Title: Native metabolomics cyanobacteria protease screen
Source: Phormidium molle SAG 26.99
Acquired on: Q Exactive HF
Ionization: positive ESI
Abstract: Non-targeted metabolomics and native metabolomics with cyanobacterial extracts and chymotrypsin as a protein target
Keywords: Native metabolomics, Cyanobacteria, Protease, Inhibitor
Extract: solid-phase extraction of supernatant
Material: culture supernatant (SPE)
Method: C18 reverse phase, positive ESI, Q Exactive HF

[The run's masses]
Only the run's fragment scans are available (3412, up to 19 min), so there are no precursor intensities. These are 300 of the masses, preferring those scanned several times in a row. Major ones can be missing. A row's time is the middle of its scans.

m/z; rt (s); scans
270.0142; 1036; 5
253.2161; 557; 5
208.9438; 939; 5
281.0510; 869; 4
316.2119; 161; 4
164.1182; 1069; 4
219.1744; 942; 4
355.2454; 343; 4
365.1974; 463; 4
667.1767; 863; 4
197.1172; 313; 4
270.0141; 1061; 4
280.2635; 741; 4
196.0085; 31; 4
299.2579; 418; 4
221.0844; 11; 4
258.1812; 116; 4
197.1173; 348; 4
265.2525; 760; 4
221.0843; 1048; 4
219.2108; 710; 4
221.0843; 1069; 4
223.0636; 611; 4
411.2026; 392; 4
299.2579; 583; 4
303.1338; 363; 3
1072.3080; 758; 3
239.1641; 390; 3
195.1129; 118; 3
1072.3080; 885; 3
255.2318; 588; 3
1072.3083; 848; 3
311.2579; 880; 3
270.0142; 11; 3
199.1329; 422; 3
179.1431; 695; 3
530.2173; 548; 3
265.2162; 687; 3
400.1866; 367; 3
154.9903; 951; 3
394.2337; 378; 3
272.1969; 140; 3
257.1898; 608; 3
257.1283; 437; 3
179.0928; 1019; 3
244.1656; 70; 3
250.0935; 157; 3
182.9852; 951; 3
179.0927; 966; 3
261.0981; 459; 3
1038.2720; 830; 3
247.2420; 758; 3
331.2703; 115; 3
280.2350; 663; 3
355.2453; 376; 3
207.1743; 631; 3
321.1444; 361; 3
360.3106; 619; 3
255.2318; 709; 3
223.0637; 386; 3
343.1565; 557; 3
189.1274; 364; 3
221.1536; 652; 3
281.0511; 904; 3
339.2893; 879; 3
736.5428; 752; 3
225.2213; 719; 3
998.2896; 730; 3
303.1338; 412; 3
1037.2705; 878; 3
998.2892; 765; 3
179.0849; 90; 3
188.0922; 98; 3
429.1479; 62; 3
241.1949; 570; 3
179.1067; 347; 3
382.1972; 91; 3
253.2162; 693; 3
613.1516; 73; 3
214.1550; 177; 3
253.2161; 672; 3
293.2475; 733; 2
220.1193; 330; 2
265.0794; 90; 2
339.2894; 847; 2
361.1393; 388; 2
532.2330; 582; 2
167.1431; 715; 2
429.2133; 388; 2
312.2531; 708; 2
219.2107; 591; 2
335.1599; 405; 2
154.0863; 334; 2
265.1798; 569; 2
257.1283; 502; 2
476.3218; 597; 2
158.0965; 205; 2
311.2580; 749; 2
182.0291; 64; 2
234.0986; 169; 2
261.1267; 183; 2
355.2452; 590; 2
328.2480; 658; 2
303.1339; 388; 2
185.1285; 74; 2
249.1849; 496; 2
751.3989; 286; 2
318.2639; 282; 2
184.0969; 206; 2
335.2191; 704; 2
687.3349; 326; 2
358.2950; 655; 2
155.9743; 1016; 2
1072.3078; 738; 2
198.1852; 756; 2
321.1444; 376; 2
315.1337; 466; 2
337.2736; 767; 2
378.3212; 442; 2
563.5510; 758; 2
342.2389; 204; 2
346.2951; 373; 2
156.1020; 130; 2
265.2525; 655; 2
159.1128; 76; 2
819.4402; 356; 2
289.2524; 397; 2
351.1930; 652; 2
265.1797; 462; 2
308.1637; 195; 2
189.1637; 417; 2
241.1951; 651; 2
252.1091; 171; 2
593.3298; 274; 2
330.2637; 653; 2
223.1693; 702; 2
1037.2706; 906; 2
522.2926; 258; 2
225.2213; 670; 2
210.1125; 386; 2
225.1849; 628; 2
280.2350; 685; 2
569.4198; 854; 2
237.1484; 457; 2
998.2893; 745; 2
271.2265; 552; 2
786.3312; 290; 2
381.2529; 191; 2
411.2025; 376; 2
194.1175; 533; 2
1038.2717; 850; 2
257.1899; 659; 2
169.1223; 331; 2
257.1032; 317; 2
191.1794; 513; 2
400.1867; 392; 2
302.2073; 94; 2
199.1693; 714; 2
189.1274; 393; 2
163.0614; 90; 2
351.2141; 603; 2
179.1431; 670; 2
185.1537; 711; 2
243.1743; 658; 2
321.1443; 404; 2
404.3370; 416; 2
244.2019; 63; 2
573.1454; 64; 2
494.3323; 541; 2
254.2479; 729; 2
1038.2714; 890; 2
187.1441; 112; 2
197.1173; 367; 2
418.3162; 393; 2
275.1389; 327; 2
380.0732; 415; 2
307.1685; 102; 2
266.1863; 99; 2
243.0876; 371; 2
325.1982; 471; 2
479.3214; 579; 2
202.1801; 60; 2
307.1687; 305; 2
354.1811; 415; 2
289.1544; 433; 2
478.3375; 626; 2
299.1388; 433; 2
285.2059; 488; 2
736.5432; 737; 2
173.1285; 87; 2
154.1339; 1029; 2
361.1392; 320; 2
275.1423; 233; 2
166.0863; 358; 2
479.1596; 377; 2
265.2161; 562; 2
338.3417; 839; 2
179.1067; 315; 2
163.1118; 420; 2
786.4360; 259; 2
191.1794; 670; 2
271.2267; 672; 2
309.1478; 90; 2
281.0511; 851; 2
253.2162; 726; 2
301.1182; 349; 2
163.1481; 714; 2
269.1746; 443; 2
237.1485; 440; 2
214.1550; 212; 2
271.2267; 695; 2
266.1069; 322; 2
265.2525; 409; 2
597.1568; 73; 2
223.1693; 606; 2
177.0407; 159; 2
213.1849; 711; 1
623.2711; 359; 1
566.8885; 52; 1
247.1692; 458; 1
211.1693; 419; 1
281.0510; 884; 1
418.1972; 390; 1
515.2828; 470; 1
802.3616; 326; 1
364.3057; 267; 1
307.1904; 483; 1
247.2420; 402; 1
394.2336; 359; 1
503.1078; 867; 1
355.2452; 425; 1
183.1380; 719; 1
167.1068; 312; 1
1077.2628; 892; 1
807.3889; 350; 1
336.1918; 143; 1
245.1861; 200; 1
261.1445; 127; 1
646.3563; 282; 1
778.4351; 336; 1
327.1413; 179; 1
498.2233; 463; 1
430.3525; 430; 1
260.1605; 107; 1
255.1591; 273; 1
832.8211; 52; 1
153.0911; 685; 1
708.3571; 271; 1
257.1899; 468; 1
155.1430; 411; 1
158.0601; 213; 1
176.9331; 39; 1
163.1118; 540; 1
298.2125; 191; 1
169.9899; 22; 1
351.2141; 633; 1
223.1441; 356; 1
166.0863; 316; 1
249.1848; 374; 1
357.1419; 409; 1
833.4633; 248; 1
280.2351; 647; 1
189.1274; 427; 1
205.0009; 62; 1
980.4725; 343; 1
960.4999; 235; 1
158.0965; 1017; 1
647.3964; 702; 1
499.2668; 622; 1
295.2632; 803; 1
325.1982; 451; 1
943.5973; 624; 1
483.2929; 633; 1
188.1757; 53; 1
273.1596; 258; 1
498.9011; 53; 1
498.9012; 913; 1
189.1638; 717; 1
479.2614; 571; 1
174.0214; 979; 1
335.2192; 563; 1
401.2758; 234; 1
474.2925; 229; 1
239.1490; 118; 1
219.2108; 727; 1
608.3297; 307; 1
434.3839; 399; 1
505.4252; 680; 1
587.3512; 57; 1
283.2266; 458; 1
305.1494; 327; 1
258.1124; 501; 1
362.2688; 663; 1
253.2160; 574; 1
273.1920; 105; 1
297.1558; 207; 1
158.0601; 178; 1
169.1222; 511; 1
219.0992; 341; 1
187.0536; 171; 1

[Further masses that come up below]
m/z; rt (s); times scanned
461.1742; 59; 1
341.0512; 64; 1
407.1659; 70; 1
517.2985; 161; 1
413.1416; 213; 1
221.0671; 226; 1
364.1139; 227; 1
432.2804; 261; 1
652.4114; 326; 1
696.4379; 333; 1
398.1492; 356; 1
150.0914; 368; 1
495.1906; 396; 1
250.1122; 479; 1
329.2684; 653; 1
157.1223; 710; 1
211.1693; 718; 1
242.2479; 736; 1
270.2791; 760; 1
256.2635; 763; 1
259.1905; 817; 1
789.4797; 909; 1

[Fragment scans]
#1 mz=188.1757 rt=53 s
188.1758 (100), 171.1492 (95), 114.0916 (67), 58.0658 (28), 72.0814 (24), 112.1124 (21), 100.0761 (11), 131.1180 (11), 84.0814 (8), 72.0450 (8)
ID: N8-Acetylspermidine, C9H21N3O, [M+H]+, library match (level 2). SMILES CC(O)=NCCCCNCCCN. Compound class: Carboximidic acids and derivatives.
Assigned peaks:
- 188.1758 = precursor
- 171.1492 = C9H19N2O+ (loss of NH3)
- 131.1180 = C6H15N2O+ (piece *NCCCCN=C(C)O)
- 114.0916 = C6H12NO+ (piece *CCCCN=C(C)O)
- 112.1124 = C7H14N+ (loss of C2H8N2O)
- 100.0761 = C5H10NO+ (piece *CCCN=C(C)O)
- 84.0814 = C5H10N+ (loss of C4H12N2O)
- 72.0814 = C4H10N+ (loss of C5H12N2O)
- 72.0450 = C3H6NO+ (loss of C6H16N2)
- 58.0658 = C3H8N+ (loss of C6H14N2O)

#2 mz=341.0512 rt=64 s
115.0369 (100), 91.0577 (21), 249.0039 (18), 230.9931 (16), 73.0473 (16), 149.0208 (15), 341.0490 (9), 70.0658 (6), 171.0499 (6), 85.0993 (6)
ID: [M+Na]+ of C9H18O10S; a weak lead is O=S(=O)(O)CC1OC(OCC(O)CO)C(O)C(O)C1O or something close to it. Class: Glycerolipids.
Assigned peaks:
- 341.0490 = precursor
- 249.0039 = C6H10NaO7S+ (loss of C3H8O3)
- 171.0499 = C4H11O7+ (loss of C5H7NaO3S)
- 115.0369 = C3H8NaO3+
- 91.0577 = C4H11S+

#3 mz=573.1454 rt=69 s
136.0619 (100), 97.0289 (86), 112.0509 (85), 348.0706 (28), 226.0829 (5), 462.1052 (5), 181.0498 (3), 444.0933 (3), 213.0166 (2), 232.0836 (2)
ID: [M+H]+ of C19H25N8O11P; a weak lead is Nc1ccn(C2OC(CO)C(O)C2OP(=O)(O)OCC2OC(n3cnc4c(N)ncnc43)C(O)C2O)c(=O)n1 or something close to it. Class: Pyrimidine nucleotides.
Assigned peaks:
- 226.0829 = C9H12N3O4+
- 136.0619 = C5H6N5+
- 112.0509 = C4H6N3O+
- 97.0289 = C5H5O2+

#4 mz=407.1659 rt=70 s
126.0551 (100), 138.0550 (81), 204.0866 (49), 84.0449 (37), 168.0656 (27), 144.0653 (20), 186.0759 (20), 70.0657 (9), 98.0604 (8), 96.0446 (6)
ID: Tentatively NAGOS-2, CC(=O)NC1C(O)OC(CO)C(OC2OC(CO)C(O)C(O)C2NC(C)=O)C1O (C16H28N2O11, [M+H-H2O]+). Class: Organooxygen compounds.
Ranked candidates for C16H28N2O11 [M+H-H2O]+:
- NAGOS-2, CC(=O)NC1C(O)OC(CO)C(OC2OC(CO)C(O)C(O)C2NC(C)=O)C1O 68%
- GlcpNAc-(1->3)-GalpNAc, CC(=O)NC1C(OC2C(O)C(CO)OC(O)C2NC(C)=O)OC(CO)C(O)C1O 7%
- CC(=O)NC1C(O)OC(COC2OC(CO)C(O)C(O)C2NC(C)=O)C(O)C1O 3%
- none of these 22%
Assigned peaks:
- 204.0866 = C8H14NO5+
- 186.0759 = C8H12NO4+
- 168.0656 = C8H10NO3+
- 144.0653 = C6H10NO3+
- 138.0550 = C7H8NO2+
- 126.0551 = C6H8NO2+
- 98.0604 = C5H8NO+
- 96.0446 = C5H6NO+
- 84.0449 = C4H6NO+
- 70.0657 = C4H8N+

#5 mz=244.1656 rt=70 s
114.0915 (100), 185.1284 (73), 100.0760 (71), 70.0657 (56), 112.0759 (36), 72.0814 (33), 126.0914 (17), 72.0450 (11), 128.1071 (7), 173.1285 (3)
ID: Tentatively 3-acetamido-N-(4-acetamidobutyl)propanamide, CC(=O)NCCCCNC(=O)CCNC(C)=O (C11H21N3O3, [M+H]+). Class: Carboxylic acids and derivatives.
Ranked candidates for C11H21N3O3 [M+H]+:
- 3-acetamido-N-(4-acetamidobutyl)propanamide, CC(=O)NCCCCNC(=O)CCNC(C)=O 57%
- none of these 43%
Assigned peaks:
- 185.1284 = C9H17N2O2+ (loss of C2H5NO)
- 128.1071 = C7H14NO+ (loss of C4H8N2O2)
- 126.0914 = C7H12NO+ (loss of C4H10N2O2)
- 114.0915 = C6H12NO+ (loss of C5H10N2O2)
- 112.0759 = C6H10NO+ (loss of C5H12N2O2)
- 100.0760 = C5H10NO+ (loss of C6H12N2O2)
- 72.0814 = C4H10N+ (loss of C7H12N2O3)
- 72.0450 = C3H6NO+ (loss of C8H16N2O2)
- 70.0657 = C4H8N+ (loss of C7H14N2O3)

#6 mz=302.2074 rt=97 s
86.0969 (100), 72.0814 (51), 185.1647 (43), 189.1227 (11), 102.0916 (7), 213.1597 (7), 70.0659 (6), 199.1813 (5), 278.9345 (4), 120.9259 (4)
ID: [M+H]+ of C14H27N3O4; a weak lead is Ile-Val-Ala, CCC(C)C(N)C(=O)NC(C(=O)NC(C)C(=O)O)C(C)C or something close to it. Class: Polypeptides.
Ranked candidates for C14H27N3O4 [M+H]+:
- Ile-Val-Ala, CCC(C)C(N)C(=O)NC(C(=O)NC(C)C(=O)O)C(C)C 24%
- Val-Ile-Ala, CCC(C)C(NC(=O)C(N)C(C)C)C(=O)NC(C)C(=O)O 4%
- Leu-Val-Ala, CC(C)CC(N)C(=O)NC(C(=O)NC(C)C(=O)O)C(C)C 3%
- none of these 69%
Assigned peaks:
- 213.1597 = C11H21N2O2+ (loss of C3H7NO2)
- 199.1813 = C11H23N2O+ (loss of C3H5NO3)
- 185.1647 = C10H21N2O+ (loss of C4H7NO3)
- 102.0916 = C5H12NO+
- 86.0969 = C5H12N+
- 72.0814 = C4H10N+
- 70.0659 = C4H8N+

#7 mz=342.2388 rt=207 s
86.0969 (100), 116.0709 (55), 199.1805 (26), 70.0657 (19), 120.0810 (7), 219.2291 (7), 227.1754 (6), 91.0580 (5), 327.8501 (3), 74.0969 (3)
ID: [M+H]+ of C17H31N3O4; a weak lead is Ile-Ile-Pro, CCC(C)C(N)C(=O)NC(C(=O)N1CCCC1C(=O)O)C(C)CC or something close to it. Class: Carboxylic acids and derivatives.
Ranked candidates for C17H31N3O4 [M+H]+:
- Ile-Ile-Pro, CCC(C)C(N)C(=O)NC(C(=O)N1CCCC1C(=O)O)C(C)CC 25%
- Ile-Leu-Pro, CCC(C)C(N)C(=O)NC(CC(C)C)C(=O)N1CCCC1C(=O)O 8%
- Leu-Ile-Pro, CCC(C)C(NC(=O)C(N)CC(C)C)C(=O)N1CCCC1C(=O)O 5%
- Leu-Leu-Pro, CC(C)CC(N)C(=O)NC(CC(C)C)C(=O)N1CCCC1C(=O)O 5%
- none of these 57%
Assigned peaks:
- 227.1754 = C12H23N2O2+ (loss of C5H9NO2)
- 199.1805 = C11H23N2O+ (loss of C6H9NO3)
- 120.0810 = C8H10N+
- 116.0709 = C5H10NO2+
- 86.0969 = C5H12N+
- 70.0657 = C4H8N+

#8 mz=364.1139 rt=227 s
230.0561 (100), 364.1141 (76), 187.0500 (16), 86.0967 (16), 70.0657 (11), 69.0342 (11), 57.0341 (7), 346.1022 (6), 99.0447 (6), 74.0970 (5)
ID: Likely 8-Hydroxy-5-deazaflavin, O=c1ccc2cc3c(=O)[nH]c(=O)[nH]c3n(CC(O)C(O)C(O)CO)c-2c1 (C16H17N3O7, [M+H]+).
Ranked candidates for C16H17N3O7 [M+H]+:
- 8-Hydroxy-5-deazaflavin, O=c1ccc2cc3c(=O)[nH]c(=O)[nH]c3n(CC(O)C(O)C(O)CO)c-2c1 76%
- none of these 24%
Assigned peaks:
- 364.1141 = precursor
- 230.0561 = C11H8N3O3+ (piece *n1c2cc(=O)ccc-2cc2c(=O)[nH]c(=O)[nH]c21)
- 187.0500 = C10H7N2O2+ (loss of C6H11NO5)
- 99.0447 = C5H7O2+
- 86.0967 = C5H12N+
- 74.0970 = C4H12N+
- 70.0657 = C4H8N+
- 69.0342 = C4H5O+
- 57.0341 = C3H5O+

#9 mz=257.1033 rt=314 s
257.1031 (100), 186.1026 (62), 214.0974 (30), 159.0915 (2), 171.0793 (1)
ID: Likely Lumiflavin, Cc1cc2nc3c(O)nc(=O)nc-3n(C)c2cc1C (C13H12N4O2, [M+H]+). Class: Pteridines and derivatives.
Ranked candidates for C13H12N4O2 [M+H]+:
- Lumiflavin, Cc1cc2nc3c(O)nc(=O)nc-3n(C)c2cc1C 82%
- none of these 18%
Assigned peaks:
- 257.1031 = precursor
- 214.0974 = C12H12N3O+ (loss of HNCO)
- 186.1026 = C11H12N3+ (loss of C2HNO2)

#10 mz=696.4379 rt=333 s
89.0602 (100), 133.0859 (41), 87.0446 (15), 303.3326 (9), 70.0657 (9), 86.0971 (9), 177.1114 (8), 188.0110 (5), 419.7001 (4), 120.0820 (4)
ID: Likely HO-PEG15-OH, OCCOCCOCCOCCOCCOCCOCCOCCOCCOCCOCCOCCOCCOCCOCCO (C30H62O16, [M+NH4]+). Class: Organooxygen compounds.
Ranked candidates for C30H62O16 [M+NH4]+:
- HO-PEG15-OH, OCCOCCOCCOCCOCCOCCOCCOCCOCCOCCOCCOCCOCCOCCOCCO 72%
- none of these 28%
Assigned peaks:
- 133.0859 = C6H13O3+ (piece *CCOCCOCCO)
- 89.0602 = C4H9O2+ (piece *CCOCCO)
- 87.0446 = C4H7O2+

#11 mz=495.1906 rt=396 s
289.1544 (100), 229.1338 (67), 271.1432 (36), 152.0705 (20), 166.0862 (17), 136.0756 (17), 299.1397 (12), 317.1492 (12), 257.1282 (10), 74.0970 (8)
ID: [M+H]+ of C22H30N4O7S; a weak lead is Olgotrelvir, CC(C)CC(NC(=O)c1cc2ccccc2[nH]1)C(=O)NC(CC1CCNC1=O)C(O)S(=O)(=O)O or something close to it.
Assigned peaks:
- 289.1544 = C16H21N2O3+
- 229.1338 = C14H17N2O+
- 166.0862 = C9H12NO2+
- 152.0705 = C8H10NO2+
- 136.0756 = C8H10NO+
- 74.0970 = C4H12N+

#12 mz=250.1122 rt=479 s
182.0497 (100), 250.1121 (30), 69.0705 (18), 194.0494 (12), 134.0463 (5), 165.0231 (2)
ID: Tentatively N-(3-methylbut-2-enyl)-2-methylsulfanyl-7H-purin-6-amine, CSc1nc(NCC=C(C)C)c2[nH]cnc2n1 (C11H15N5S, [M+H]+).
Ranked candidates for C11H15N5S [M+H]+:
- N-(3-methylbut-2-enyl)-2-methylsulfanyl-7H-purin-6-amine, CSc1nc(NCC=C(C)C)c2[nH]cnc2n1 62%
- none of these 38%
Assigned peaks:
- 250.1121 = precursor
- 194.0494 = C7H8N5S+ (loss of C4H8)
- 182.0497 = C6H8N5S+ (loss of C5H8)
- 134.0463 = C5H4N5+ (loss of C6H12S)
- 69.0705 = C5H9+ (loss of C6H7N5S)

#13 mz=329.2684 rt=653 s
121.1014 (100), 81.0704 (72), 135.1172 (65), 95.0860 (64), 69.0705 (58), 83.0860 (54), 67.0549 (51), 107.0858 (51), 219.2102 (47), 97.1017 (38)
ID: Lipid MG 16:1 (C19H36O4, [M+H]+); chains and positions are not fixed.
Assigned peaks:
- 135.1172 = C10H15+
- 121.1014 = C9H13+
- 107.0858 = C8H11+
- 97.1017 = C7H13+
- 95.0860 = C7H11+
- 83.0860 = C6H11+
- 81.0704 = C6H9+
- 69.0705 = C5H9+
- 67.0549 = C5H7+

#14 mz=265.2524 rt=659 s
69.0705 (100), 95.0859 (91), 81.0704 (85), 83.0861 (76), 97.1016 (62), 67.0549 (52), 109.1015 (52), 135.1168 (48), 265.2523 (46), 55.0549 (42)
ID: [M+H-H2O]+ of FA 18:1, C18H34O2; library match, given at the level the spectrum supports. (fatty acid).
Assigned peaks:
- 265.2523 = precursor
- 135.1168 = C10H15+ (loss of C8H18O)
- 109.1015 = C8H13+ (loss of C10H20O)
- 97.1016 = C7H13+ (loss of C11H20O)
- 95.0859 = C7H11+ (loss of C11H22O)
- 83.0861 = C6H11+ (loss of C12H22O)
- 81.0704 = C6H9+ (loss of C12H24O)
- 69.0705 = C5H9+ (loss of C13H24O)
- 67.0549 = C5H7+ (loss of C13H26O)
- 55.0549 = C4H7+

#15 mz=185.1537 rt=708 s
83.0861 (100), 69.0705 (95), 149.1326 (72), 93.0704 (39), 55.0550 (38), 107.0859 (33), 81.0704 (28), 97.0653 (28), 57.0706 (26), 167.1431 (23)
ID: [M+H]+ of C11H20O2; probably delta-Undecalactone, CCCCCCC1CCCC(=O)O1 or a near isomer.
Ranked candidates:
- delta-Undecalactone, CCCCCCC1CCCC(=O)O1 as [M+H]+ 31%
- 11-hydroxyundecanoic acid, O=C(O)CCCCCCCCCCO as [M+H-H2O]+ 6%
- CCCCCCC1(C)CCC(=O)O1 as [M+H]+ 4%
- none of these 59%
Assigned peaks:
- 167.1431 = C11H19O+ (loss of H2O)
- 149.1326 = C11H17+ (loss of 2 H2O)
- 107.0859 = C8H11+
- 97.0653 = C6H9O+ (loss of C5H12O)
- 93.0704 = C7H9+
- 83.0861 = C6H11+ (loss of C5H10O2)
- 81.0704 = C6H9+ (loss of C5H12O2)
- 69.0705 = C5H9+ (loss of C6H12O2)
- 57.0706 = C4H9+ (loss of C7H12O2)
- 55.0550 = C4H7+ (loss of C7H14O2)

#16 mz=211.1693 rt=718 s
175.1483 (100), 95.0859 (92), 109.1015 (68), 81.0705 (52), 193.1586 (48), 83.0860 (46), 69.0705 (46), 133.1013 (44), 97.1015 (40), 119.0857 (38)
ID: Likely the lipid FA 13:1;O (C13H24O3, [M+H-H2O]+).
Assigned peaks:
- 193.1586 = C13H21O+ (loss of H2O)
- 175.1483 = C13H19+ (loss of 2 H2O)
- 133.1013 = C10H13+
- 109.1015 = C8H13+ (loss of C5H10O2)
- 97.1015 = C7H13+ (loss of C6H10O2)
- 95.0859 = C7H11+ (loss of C6H12O2)
- 83.0860 = C6H11+ (loss of C7H12O2)
- 81.0705 = C6H9+ (loss of C7H14O2)
- 69.0705 = C5H9+ (loss of C8H14O2)

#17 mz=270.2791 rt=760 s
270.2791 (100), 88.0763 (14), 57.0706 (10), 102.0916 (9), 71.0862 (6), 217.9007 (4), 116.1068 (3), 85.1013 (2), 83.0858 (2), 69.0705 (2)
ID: [M+H]+ of C17H35NO; a weak lead is Heptadecanamide, CCCCCCCCCCCCCCCCC(N)=O or something close to it. Class: Fatty Acyls.
Assigned peaks:
- 270.2791 = precursor
- 116.1068 = C6H14NO+ (loss of C11H22)
- 102.0916 = C5H12NO+ (loss of C12H24)
- 88.0763 = C4H10NO+ (loss of C13H26)
- 85.1013 = C6H13+ (loss of C11H23NO)
- 83.0858 = C6H11+ (loss of C11H25NO)
- 71.0862 = C5H11+ (loss of C12H25NO)
- 69.0705 = C5H9+
- 57.0706 = C4H9+

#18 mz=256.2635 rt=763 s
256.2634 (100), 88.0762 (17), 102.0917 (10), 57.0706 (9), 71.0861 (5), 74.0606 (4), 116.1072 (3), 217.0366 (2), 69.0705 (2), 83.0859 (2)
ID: [M+H]+ of C16H33NO; probably Palmitamide, CCCCCCCCCCCCCCCC(N)=O or a near isomer. Class: Fatty Acyls.
Assigned peaks:
- 256.2634 = precursor
- 116.1072 = C6H14NO+ (loss of C10H20)
- 102.0917 = C5H12NO+ (loss of C11H22)
- 88.0762 = C4H10NO+ (loss of C12H24)
- 83.0859 = C6H11+ (loss of C10H23NO)
- 74.0606 = C3H8NO+ (loss of C13H26)
- 71.0861 = C5H11+ (loss of C11H23NO)
- 69.0705 = C5H9+ (loss of C11H25NO)
- 57.0706 = C4H9+ (loss of C12H25NO)

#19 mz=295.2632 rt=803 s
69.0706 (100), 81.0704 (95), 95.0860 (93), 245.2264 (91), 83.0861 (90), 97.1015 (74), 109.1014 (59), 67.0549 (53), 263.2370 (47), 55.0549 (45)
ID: Tentatively the lipid FA 18:1;O methyl ester (C19H36O3, [M+H-H2O]+).
Assigned peaks:
- 263.2370 = C18H31O+ (loss of CH4O)
- 245.2264 = C18H29+
- 109.1014 = C8H13+ (loss of C11H22O2)
- 97.1015 = C7H13+ (loss of C12H22O2)
- 95.0860 = C7H11+
- 83.0861 = C6H11+
- 81.0704 = C6H9+
- 69.0706 = C5H9+
- 67.0549 = C5H7+
- 55.0549 = C4H7+

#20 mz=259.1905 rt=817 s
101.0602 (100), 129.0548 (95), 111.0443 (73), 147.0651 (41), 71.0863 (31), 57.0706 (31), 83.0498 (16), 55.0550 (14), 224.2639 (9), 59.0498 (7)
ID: [M+H]+ of C14H26O4; probably Mono(2-ethylhexyl) adipate, CCCCC(CC)COC(=O)CCCCC(=O)O or a near isomer. Class: Fatty Acyls.
Ranked candidates for C14H26O4 [M+H]+:
- Mono(2-ethylhexyl) adipate, CCCCC(CC)COC(=O)CCCCC(=O)O 40%
- Diisobutyl adipate, CC(C)COC(=O)CCCCC(=O)OCC(C)C 4%
- none of these 56%
Assigned peaks:
- 147.0651 = C6H11O4+ (loss of C8H16)
- 129.0548 = C6H9O3+ (loss of C8H18O)
- 111.0443 = C6H7O2+
- 101.0602 = C5H9O2+ (loss of C9H18O2)
- 83.0498 = C5H7O+ (loss of C9H20O3)
- 71.0863 = C5H11+ (loss of C9H16O4)
- 59.0498 = C3H7O+
- 57.0706 = C4H9+
- 55.0550 = C4H7+

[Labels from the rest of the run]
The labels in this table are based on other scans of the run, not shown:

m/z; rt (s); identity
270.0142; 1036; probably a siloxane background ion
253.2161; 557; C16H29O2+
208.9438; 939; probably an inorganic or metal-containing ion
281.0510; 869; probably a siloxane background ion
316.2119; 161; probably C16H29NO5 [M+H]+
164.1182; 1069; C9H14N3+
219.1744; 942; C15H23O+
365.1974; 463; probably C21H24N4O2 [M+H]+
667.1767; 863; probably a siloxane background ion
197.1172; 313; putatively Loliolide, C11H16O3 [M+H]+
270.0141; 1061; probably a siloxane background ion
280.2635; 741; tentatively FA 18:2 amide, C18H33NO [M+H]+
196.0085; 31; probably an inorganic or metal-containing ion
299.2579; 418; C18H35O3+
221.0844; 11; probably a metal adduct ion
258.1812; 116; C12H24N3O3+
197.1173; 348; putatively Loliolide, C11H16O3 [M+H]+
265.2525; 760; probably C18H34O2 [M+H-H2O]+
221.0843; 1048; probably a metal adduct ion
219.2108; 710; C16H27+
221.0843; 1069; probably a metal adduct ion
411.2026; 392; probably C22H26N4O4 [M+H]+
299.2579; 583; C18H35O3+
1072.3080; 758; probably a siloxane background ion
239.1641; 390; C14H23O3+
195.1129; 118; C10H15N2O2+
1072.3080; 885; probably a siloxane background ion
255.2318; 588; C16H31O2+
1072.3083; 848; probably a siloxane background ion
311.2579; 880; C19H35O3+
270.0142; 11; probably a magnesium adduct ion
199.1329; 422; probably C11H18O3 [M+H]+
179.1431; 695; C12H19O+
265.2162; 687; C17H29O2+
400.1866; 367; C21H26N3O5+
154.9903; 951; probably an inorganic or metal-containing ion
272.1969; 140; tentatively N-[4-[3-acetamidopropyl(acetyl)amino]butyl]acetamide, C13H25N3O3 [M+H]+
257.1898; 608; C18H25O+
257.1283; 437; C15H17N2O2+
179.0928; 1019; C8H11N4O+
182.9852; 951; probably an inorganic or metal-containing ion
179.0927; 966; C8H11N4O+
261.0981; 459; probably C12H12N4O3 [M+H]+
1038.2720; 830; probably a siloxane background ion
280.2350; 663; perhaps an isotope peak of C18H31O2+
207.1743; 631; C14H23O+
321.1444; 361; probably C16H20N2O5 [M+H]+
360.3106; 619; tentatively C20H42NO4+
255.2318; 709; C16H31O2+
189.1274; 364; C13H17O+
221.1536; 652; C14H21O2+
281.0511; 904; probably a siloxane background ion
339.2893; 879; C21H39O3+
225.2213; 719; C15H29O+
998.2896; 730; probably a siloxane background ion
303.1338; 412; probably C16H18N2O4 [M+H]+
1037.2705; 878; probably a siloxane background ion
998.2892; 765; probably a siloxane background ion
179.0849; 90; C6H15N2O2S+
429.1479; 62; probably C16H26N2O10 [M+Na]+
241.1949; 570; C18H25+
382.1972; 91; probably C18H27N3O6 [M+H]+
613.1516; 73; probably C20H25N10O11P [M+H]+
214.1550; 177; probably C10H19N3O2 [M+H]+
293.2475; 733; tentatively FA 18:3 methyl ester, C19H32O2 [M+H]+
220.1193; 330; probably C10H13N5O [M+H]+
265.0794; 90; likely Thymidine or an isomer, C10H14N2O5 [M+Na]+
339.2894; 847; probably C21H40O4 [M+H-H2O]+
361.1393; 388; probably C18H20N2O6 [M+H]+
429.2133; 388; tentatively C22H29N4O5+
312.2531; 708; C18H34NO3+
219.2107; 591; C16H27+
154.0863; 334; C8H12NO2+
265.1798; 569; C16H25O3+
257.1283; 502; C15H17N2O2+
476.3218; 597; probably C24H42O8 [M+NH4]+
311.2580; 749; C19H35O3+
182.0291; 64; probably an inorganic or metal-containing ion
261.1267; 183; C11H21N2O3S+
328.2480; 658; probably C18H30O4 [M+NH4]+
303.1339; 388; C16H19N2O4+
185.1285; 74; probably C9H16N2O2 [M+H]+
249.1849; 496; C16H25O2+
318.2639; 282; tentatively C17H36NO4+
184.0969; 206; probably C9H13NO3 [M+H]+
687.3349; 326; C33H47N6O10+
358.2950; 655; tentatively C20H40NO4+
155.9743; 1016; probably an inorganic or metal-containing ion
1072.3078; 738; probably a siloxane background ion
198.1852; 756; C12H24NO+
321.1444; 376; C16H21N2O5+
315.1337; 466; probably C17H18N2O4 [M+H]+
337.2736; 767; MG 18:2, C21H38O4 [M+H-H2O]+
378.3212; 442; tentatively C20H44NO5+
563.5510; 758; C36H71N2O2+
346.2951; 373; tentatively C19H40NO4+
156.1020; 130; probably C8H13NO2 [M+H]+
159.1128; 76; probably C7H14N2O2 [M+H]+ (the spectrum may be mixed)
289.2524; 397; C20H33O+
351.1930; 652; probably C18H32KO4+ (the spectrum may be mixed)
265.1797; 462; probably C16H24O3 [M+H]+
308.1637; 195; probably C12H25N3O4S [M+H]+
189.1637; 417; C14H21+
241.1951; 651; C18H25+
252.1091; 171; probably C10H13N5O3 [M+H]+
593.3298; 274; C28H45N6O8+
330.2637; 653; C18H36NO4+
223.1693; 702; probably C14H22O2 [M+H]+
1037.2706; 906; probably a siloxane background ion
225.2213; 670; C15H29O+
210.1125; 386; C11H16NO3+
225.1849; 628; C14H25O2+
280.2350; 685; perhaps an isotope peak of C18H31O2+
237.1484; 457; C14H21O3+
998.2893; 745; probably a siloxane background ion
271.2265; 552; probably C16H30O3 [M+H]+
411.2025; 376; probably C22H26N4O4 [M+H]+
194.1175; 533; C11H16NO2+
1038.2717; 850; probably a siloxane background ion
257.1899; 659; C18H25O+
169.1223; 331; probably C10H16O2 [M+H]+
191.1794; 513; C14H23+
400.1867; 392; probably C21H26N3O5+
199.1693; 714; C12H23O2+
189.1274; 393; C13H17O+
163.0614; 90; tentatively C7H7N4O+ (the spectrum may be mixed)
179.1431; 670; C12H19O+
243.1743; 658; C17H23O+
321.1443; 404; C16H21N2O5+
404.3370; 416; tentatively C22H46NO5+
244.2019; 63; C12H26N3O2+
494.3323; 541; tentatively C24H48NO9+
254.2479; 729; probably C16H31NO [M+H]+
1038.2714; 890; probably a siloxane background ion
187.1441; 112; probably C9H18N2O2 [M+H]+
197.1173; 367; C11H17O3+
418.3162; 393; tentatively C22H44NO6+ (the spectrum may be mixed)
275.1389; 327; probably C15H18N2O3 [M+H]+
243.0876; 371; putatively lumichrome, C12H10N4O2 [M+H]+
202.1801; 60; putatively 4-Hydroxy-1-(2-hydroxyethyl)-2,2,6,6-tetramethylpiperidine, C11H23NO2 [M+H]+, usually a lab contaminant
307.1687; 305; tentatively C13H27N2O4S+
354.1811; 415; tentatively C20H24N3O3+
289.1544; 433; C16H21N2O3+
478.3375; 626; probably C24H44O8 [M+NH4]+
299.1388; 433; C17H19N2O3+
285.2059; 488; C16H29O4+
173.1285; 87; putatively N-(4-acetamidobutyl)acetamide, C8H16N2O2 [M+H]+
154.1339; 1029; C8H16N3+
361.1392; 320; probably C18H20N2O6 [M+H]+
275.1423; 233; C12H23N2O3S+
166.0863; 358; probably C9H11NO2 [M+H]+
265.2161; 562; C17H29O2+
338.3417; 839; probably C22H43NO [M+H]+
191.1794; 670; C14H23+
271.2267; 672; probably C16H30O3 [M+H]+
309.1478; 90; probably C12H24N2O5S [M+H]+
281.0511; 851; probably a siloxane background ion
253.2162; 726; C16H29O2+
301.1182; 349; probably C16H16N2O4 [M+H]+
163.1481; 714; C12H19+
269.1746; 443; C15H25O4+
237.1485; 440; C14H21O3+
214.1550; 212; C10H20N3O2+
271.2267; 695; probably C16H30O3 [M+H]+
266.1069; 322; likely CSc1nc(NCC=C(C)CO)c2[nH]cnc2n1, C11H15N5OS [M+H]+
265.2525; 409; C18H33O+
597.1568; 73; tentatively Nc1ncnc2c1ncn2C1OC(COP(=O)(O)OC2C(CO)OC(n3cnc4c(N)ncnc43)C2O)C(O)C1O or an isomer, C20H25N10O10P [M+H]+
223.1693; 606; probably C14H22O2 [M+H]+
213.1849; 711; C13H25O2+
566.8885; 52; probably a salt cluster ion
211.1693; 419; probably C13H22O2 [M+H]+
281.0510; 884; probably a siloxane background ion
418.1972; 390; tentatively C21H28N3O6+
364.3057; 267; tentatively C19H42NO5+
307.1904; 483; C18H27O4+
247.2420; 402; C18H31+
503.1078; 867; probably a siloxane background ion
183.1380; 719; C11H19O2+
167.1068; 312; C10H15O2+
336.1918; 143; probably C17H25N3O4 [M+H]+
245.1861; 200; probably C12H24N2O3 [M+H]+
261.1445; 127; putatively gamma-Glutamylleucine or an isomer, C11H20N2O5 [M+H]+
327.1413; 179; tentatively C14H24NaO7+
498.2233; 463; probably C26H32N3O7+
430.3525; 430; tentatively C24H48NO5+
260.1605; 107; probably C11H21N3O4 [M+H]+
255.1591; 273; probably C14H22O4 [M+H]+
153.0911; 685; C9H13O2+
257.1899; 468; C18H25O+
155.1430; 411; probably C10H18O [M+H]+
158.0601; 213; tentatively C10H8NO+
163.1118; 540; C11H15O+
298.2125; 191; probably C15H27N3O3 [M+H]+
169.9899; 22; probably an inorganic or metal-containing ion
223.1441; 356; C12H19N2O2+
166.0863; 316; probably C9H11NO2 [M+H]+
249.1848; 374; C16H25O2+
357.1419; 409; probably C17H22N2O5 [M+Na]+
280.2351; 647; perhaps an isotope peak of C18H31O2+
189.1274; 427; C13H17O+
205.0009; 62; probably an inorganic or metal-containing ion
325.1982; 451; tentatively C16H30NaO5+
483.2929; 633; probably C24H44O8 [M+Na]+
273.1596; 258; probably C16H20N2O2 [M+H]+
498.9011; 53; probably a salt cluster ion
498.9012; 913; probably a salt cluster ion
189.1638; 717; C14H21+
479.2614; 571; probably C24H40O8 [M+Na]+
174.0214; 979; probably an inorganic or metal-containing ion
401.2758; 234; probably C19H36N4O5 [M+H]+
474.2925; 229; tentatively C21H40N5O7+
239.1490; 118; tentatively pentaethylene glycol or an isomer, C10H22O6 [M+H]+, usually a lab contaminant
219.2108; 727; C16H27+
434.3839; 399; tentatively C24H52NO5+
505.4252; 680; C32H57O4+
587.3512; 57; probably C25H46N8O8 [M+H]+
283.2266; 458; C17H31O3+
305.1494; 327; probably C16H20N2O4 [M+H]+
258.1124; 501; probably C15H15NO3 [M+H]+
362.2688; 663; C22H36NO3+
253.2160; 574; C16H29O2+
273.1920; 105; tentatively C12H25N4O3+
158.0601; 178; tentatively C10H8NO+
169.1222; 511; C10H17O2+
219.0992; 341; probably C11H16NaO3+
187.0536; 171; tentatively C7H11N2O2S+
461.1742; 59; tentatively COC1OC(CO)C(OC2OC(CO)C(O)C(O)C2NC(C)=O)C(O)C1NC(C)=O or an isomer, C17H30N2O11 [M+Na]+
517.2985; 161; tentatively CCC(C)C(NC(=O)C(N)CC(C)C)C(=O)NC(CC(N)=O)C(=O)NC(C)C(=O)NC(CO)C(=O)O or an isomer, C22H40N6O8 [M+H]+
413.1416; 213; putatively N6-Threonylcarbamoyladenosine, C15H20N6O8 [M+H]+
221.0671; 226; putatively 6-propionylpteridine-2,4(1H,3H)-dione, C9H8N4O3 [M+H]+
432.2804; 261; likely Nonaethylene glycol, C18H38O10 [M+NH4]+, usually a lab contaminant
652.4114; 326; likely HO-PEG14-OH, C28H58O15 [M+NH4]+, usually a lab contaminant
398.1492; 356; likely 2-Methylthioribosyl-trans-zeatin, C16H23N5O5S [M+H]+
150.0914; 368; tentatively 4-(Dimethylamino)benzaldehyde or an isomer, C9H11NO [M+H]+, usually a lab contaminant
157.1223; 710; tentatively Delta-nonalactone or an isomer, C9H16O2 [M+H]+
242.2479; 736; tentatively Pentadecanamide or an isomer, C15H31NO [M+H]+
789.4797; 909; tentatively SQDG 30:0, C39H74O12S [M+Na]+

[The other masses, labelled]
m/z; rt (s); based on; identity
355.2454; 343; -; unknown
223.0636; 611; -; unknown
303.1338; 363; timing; probably [M+H-H2O]+ of the molecule that gives 321.1444 (C16H20N2O5)
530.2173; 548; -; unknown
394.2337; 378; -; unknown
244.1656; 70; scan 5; tentatively 3-acetamido-N-(4-acetamidobutyl)propanamide, C11H21N3O3 [M+H]+
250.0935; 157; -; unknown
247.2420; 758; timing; probably [M+H-2H2O]+ of the molecule that gives 265.2525 (C18H34O2)
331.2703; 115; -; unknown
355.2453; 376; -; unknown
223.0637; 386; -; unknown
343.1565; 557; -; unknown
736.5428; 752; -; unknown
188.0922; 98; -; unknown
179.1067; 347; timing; probably [M+H-H2O]+ of the molecule that gives 197.1173 (putatively Loliolide)
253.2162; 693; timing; probably [M+H-H2O]+ of the molecule that gives 271.2267 (C16H30O3)
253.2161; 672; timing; probably [M+H-H2O]+ of the molecule that gives 271.2267 (C16H30O3)
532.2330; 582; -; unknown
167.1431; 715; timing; probably [M+H-H2O]+ of the molecule that gives 185.1537 (likely delta-Undecalactone or an isomer)
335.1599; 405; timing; probably [M+H]+ of the molecule that gives 357.1419 (C17H22N2O5)
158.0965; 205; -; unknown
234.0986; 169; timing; probably [M+H-H2O]+ of the molecule that gives 252.1091 (C10H13N5O3)
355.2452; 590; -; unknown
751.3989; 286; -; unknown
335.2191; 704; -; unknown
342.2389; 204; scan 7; tentatively Ile-Ile-Pro or an isomer, C17H31N3O4 [M+H]+
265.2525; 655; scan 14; putatively FA 18:1, C18H34O2 [M+H-H2O]+
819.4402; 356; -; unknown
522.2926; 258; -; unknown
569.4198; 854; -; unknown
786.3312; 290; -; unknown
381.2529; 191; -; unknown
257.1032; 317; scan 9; likely Lumiflavin, C13H12N4O2 [M+H]+
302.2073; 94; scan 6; tentatively Ile-Val-Ala or an isomer, C14H27N3O4 [M+H]+
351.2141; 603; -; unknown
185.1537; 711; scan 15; likely delta-Undecalactone or an isomer, C11H20O2 [M+H]+
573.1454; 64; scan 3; tentatively Nc1ccn(C2OC(CO)C(O)C2OP(=O)(O)OCC2OC(n3cnc4c(N)ncnc43)C(O)C2O)c(=O)n1 or an isomer, C19H25N8O11P [M+H]+
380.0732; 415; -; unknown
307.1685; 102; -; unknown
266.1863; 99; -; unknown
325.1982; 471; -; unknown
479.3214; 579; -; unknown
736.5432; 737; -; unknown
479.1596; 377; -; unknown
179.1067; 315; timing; probably [M+H-H2O]+ of the molecule that gives 197.1172 (putatively Loliolide)
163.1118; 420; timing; probably [M+H-2H2O]+ of the molecule that gives 199.1329 (C11H18O3)
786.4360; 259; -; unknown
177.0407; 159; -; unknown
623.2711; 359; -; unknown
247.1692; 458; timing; probably [M+H-H2O]+ of the molecule that gives 265.1797 (C16H24O3)
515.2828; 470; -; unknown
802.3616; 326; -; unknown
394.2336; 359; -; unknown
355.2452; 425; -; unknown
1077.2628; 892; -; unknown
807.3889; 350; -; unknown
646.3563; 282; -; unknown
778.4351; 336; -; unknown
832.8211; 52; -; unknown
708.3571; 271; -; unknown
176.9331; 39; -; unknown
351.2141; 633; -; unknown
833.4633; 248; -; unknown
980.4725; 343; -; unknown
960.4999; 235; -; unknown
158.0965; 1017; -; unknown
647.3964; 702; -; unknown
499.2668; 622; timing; probably [M+K]+ of the molecule that gives 478.3375 (C24H44O8)
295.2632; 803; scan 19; tentatively FA 18:1;O methyl ester, C19H36O3 [M+H-H2O]+
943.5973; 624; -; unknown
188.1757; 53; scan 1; putatively N8-Acetylspermidine, C9H21N3O [M+H]+
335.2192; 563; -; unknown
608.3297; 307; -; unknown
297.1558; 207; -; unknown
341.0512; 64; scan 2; tentatively O=S(=O)(O)CC1OC(OCC(O)CO)C(O)C(O)C1O or an isomer, C9H18O10S [M+Na]+
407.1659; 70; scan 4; tentatively NAGOS-2, C16H28N2O11 [M+H-H2O]+
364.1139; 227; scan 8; likely 8-Hydroxy-5-deazaflavin, C16H17N3O7 [M+H]+
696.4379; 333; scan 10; likely HO-PEG15-OH, C30H62O16 [M+NH4]+, usually a lab contaminant
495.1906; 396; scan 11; tentatively Olgotrelvir or an isomer, C22H30N4O7S [M+H]+
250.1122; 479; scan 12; tentatively N-(3-methylbut-2-enyl)-2-methylsulfanyl-7H-purin-6-amine, C11H15N5S [M+H]+
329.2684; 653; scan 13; MG 16:1, C19H36O4 [M+H]+
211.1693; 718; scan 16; likely FA 13:1;O, C13H24O3 [M+H-H2O]+
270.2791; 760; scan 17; tentatively Heptadecanamide or an isomer, C17H35NO [M+H]+, usually a lab contaminant
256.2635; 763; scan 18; likely Palmitamide or an isomer, C16H33NO [M+H]+, usually a lab contaminant
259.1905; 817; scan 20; likely Mono(2-ethylhexyl) adipate or an isomer, C14H26O4 [M+H]+, usually a lab contaminant

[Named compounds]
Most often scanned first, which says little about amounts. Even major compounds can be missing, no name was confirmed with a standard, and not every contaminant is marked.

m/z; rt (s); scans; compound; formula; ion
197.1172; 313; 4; putatively Loliolide; C11H16O3; [M+H]+
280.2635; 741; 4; tentatively FA 18:2 amide; C18H33NO; [M+H]+
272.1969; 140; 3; tentatively N-[4-[3-acetamidopropyl(acetyl)amino]butyl]acetamide; C13H25N3O3; [M+H]+
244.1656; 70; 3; tentatively 3-acetamido-N-(4-acetamidobutyl)propanamide; C11H21N3O3; [M+H]+
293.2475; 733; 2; tentatively FA 18:3 methyl ester; C19H32O2; [M+H]+
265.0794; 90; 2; likely Thymidine or an isomer; C10H14N2O5; [M+Na]+
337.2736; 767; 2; MG 18:2; C21H38O4; [M+H-H2O]+
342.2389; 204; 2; tentatively Ile-Ile-Pro or an isomer; C17H31N3O4; [M+H]+
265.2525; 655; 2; putatively FA 18:1; C18H34O2; [M+H-H2O]+
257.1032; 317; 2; likely Lumiflavin; C13H12N4O2; [M+H]+
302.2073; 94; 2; tentatively Ile-Val-Ala or an isomer; C14H27N3O4; [M+H]+
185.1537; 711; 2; likely delta-Undecalactone or an isomer; C11H20O2; [M+H]+
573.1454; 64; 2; tentatively Nc1ccn(C2OC(CO)C(O)C2OP(=O)(O)OCC2OC(n3cnc4c(N)ncnc43)C(O)C2O)c(=O)n1 or an isomer; C19H25N8O11P; [M+H]+
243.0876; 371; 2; putatively lumichrome; C12H10N4O2; [M+H]+
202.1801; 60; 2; putatively 4-Hydroxy-1-(2-hydroxyethyl)-2,2,6,6-tetramethylpiperidine, usually a lab contaminant; C11H23NO2; [M+H]+
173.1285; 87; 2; putatively N-(4-acetamidobutyl)acetamide; C8H16N2O2; [M+H]+
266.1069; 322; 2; likely CSc1nc(NCC=C(C)CO)c2[nH]cnc2n1; C11H15N5OS; [M+H]+
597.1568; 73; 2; tentatively Nc1ncnc2c1ncn2C1OC(COP(=O)(O)OC2C(CO)OC(n3cnc4c(N)ncnc43)C2O)C(O)C1O or an isomer; C20H25N10O10P; [M+H]+
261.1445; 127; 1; putatively gamma-Glutamylleucine or an isomer; C11H20N2O5; [M+H]+
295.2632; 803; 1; tentatively FA 18:1;O methyl ester; C19H36O3; [M+H-H2O]+
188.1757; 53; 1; putatively N8-Acetylspermidine; C9H21N3O; [M+H]+
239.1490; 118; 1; tentatively pentaethylene glycol or an isomer, usually a lab contaminant; C10H22O6; [M+H]+
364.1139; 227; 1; likely 8-Hydroxy-5-deazaflavin; C16H17N3O7; [M+H]+
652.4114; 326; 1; likely HO-PEG14-OH, usually a lab contaminant; C28H58O15; [M+NH4]+
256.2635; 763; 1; likely Palmitamide or an isomer, usually a lab contaminant; C16H33NO; [M+H]+
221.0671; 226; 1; putatively 6-propionylpteridine-2,4(1H,3H)-dione; C9H8N4O3; [M+H]+
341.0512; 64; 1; tentatively O=S(=O)(O)CC1OC(OCC(O)CO)C(O)C(O)C1O or an isomer; C9H18O10S; [M+Na]+
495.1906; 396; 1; tentatively Olgotrelvir or an isomer; C22H30N4O7S; [M+H]+
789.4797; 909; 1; tentatively SQDG 30:0; C39H74O12S; [M+Na]+
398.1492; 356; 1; likely 2-Methylthioribosyl-trans-zeatin; C16H23N5O5S; [M+H]+
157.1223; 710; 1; tentatively Delta-nonalactone or an isomer; C9H16O2; [M+H]+
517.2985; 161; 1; tentatively CCC(C)C(NC(=O)C(N)CC(C)C)C(=O)NC(CC(N)=O)C(=O)NC(C)C(=O)NC(CO)C(=O)O or an isomer; C22H40N6O8; [M+H]+
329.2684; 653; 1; MG 16:1; C19H36O4; [M+H]+
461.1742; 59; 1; tentatively COC1OC(CO)C(OC2OC(CO)C(O)C(O)C2NC(C)=O)C(O)C1NC(C)=O or an isomer; C17H30N2O11; [M+Na]+
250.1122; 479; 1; tentatively N-(3-methylbut-2-enyl)-2-methylsulfanyl-7H-purin-6-amine; C11H15N5S; [M+H]+
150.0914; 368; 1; tentatively 4-(Dimethylamino)benzaldehyde or an isomer, usually a lab contaminant; C9H11NO; [M+H]+
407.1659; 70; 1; tentatively NAGOS-2; C16H28N2O11; [M+H-H2O]+
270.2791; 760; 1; tentatively Heptadecanamide or an isomer, usually a lab contaminant; C17H35NO; [M+H]+
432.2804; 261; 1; likely Nonaethylene glycol, usually a lab contaminant; C18H38O10; [M+NH4]+
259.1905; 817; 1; likely Mono(2-ethylhexyl) adipate or an isomer, usually a lab contaminant; C14H26O4; [M+H]+
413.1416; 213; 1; putatively N6-Threonylcarbamoyladenosine; C15H20N6O8; [M+H]+
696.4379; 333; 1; likely HO-PEG15-OH, usually a lab contaminant; C30H62O16; [M+NH4]+
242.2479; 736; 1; tentatively Pentadecanamide or an isomer; C15H31NO; [M+H]+
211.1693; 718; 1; likely FA 13:1;O; C13H24O3; [M+H-H2O]+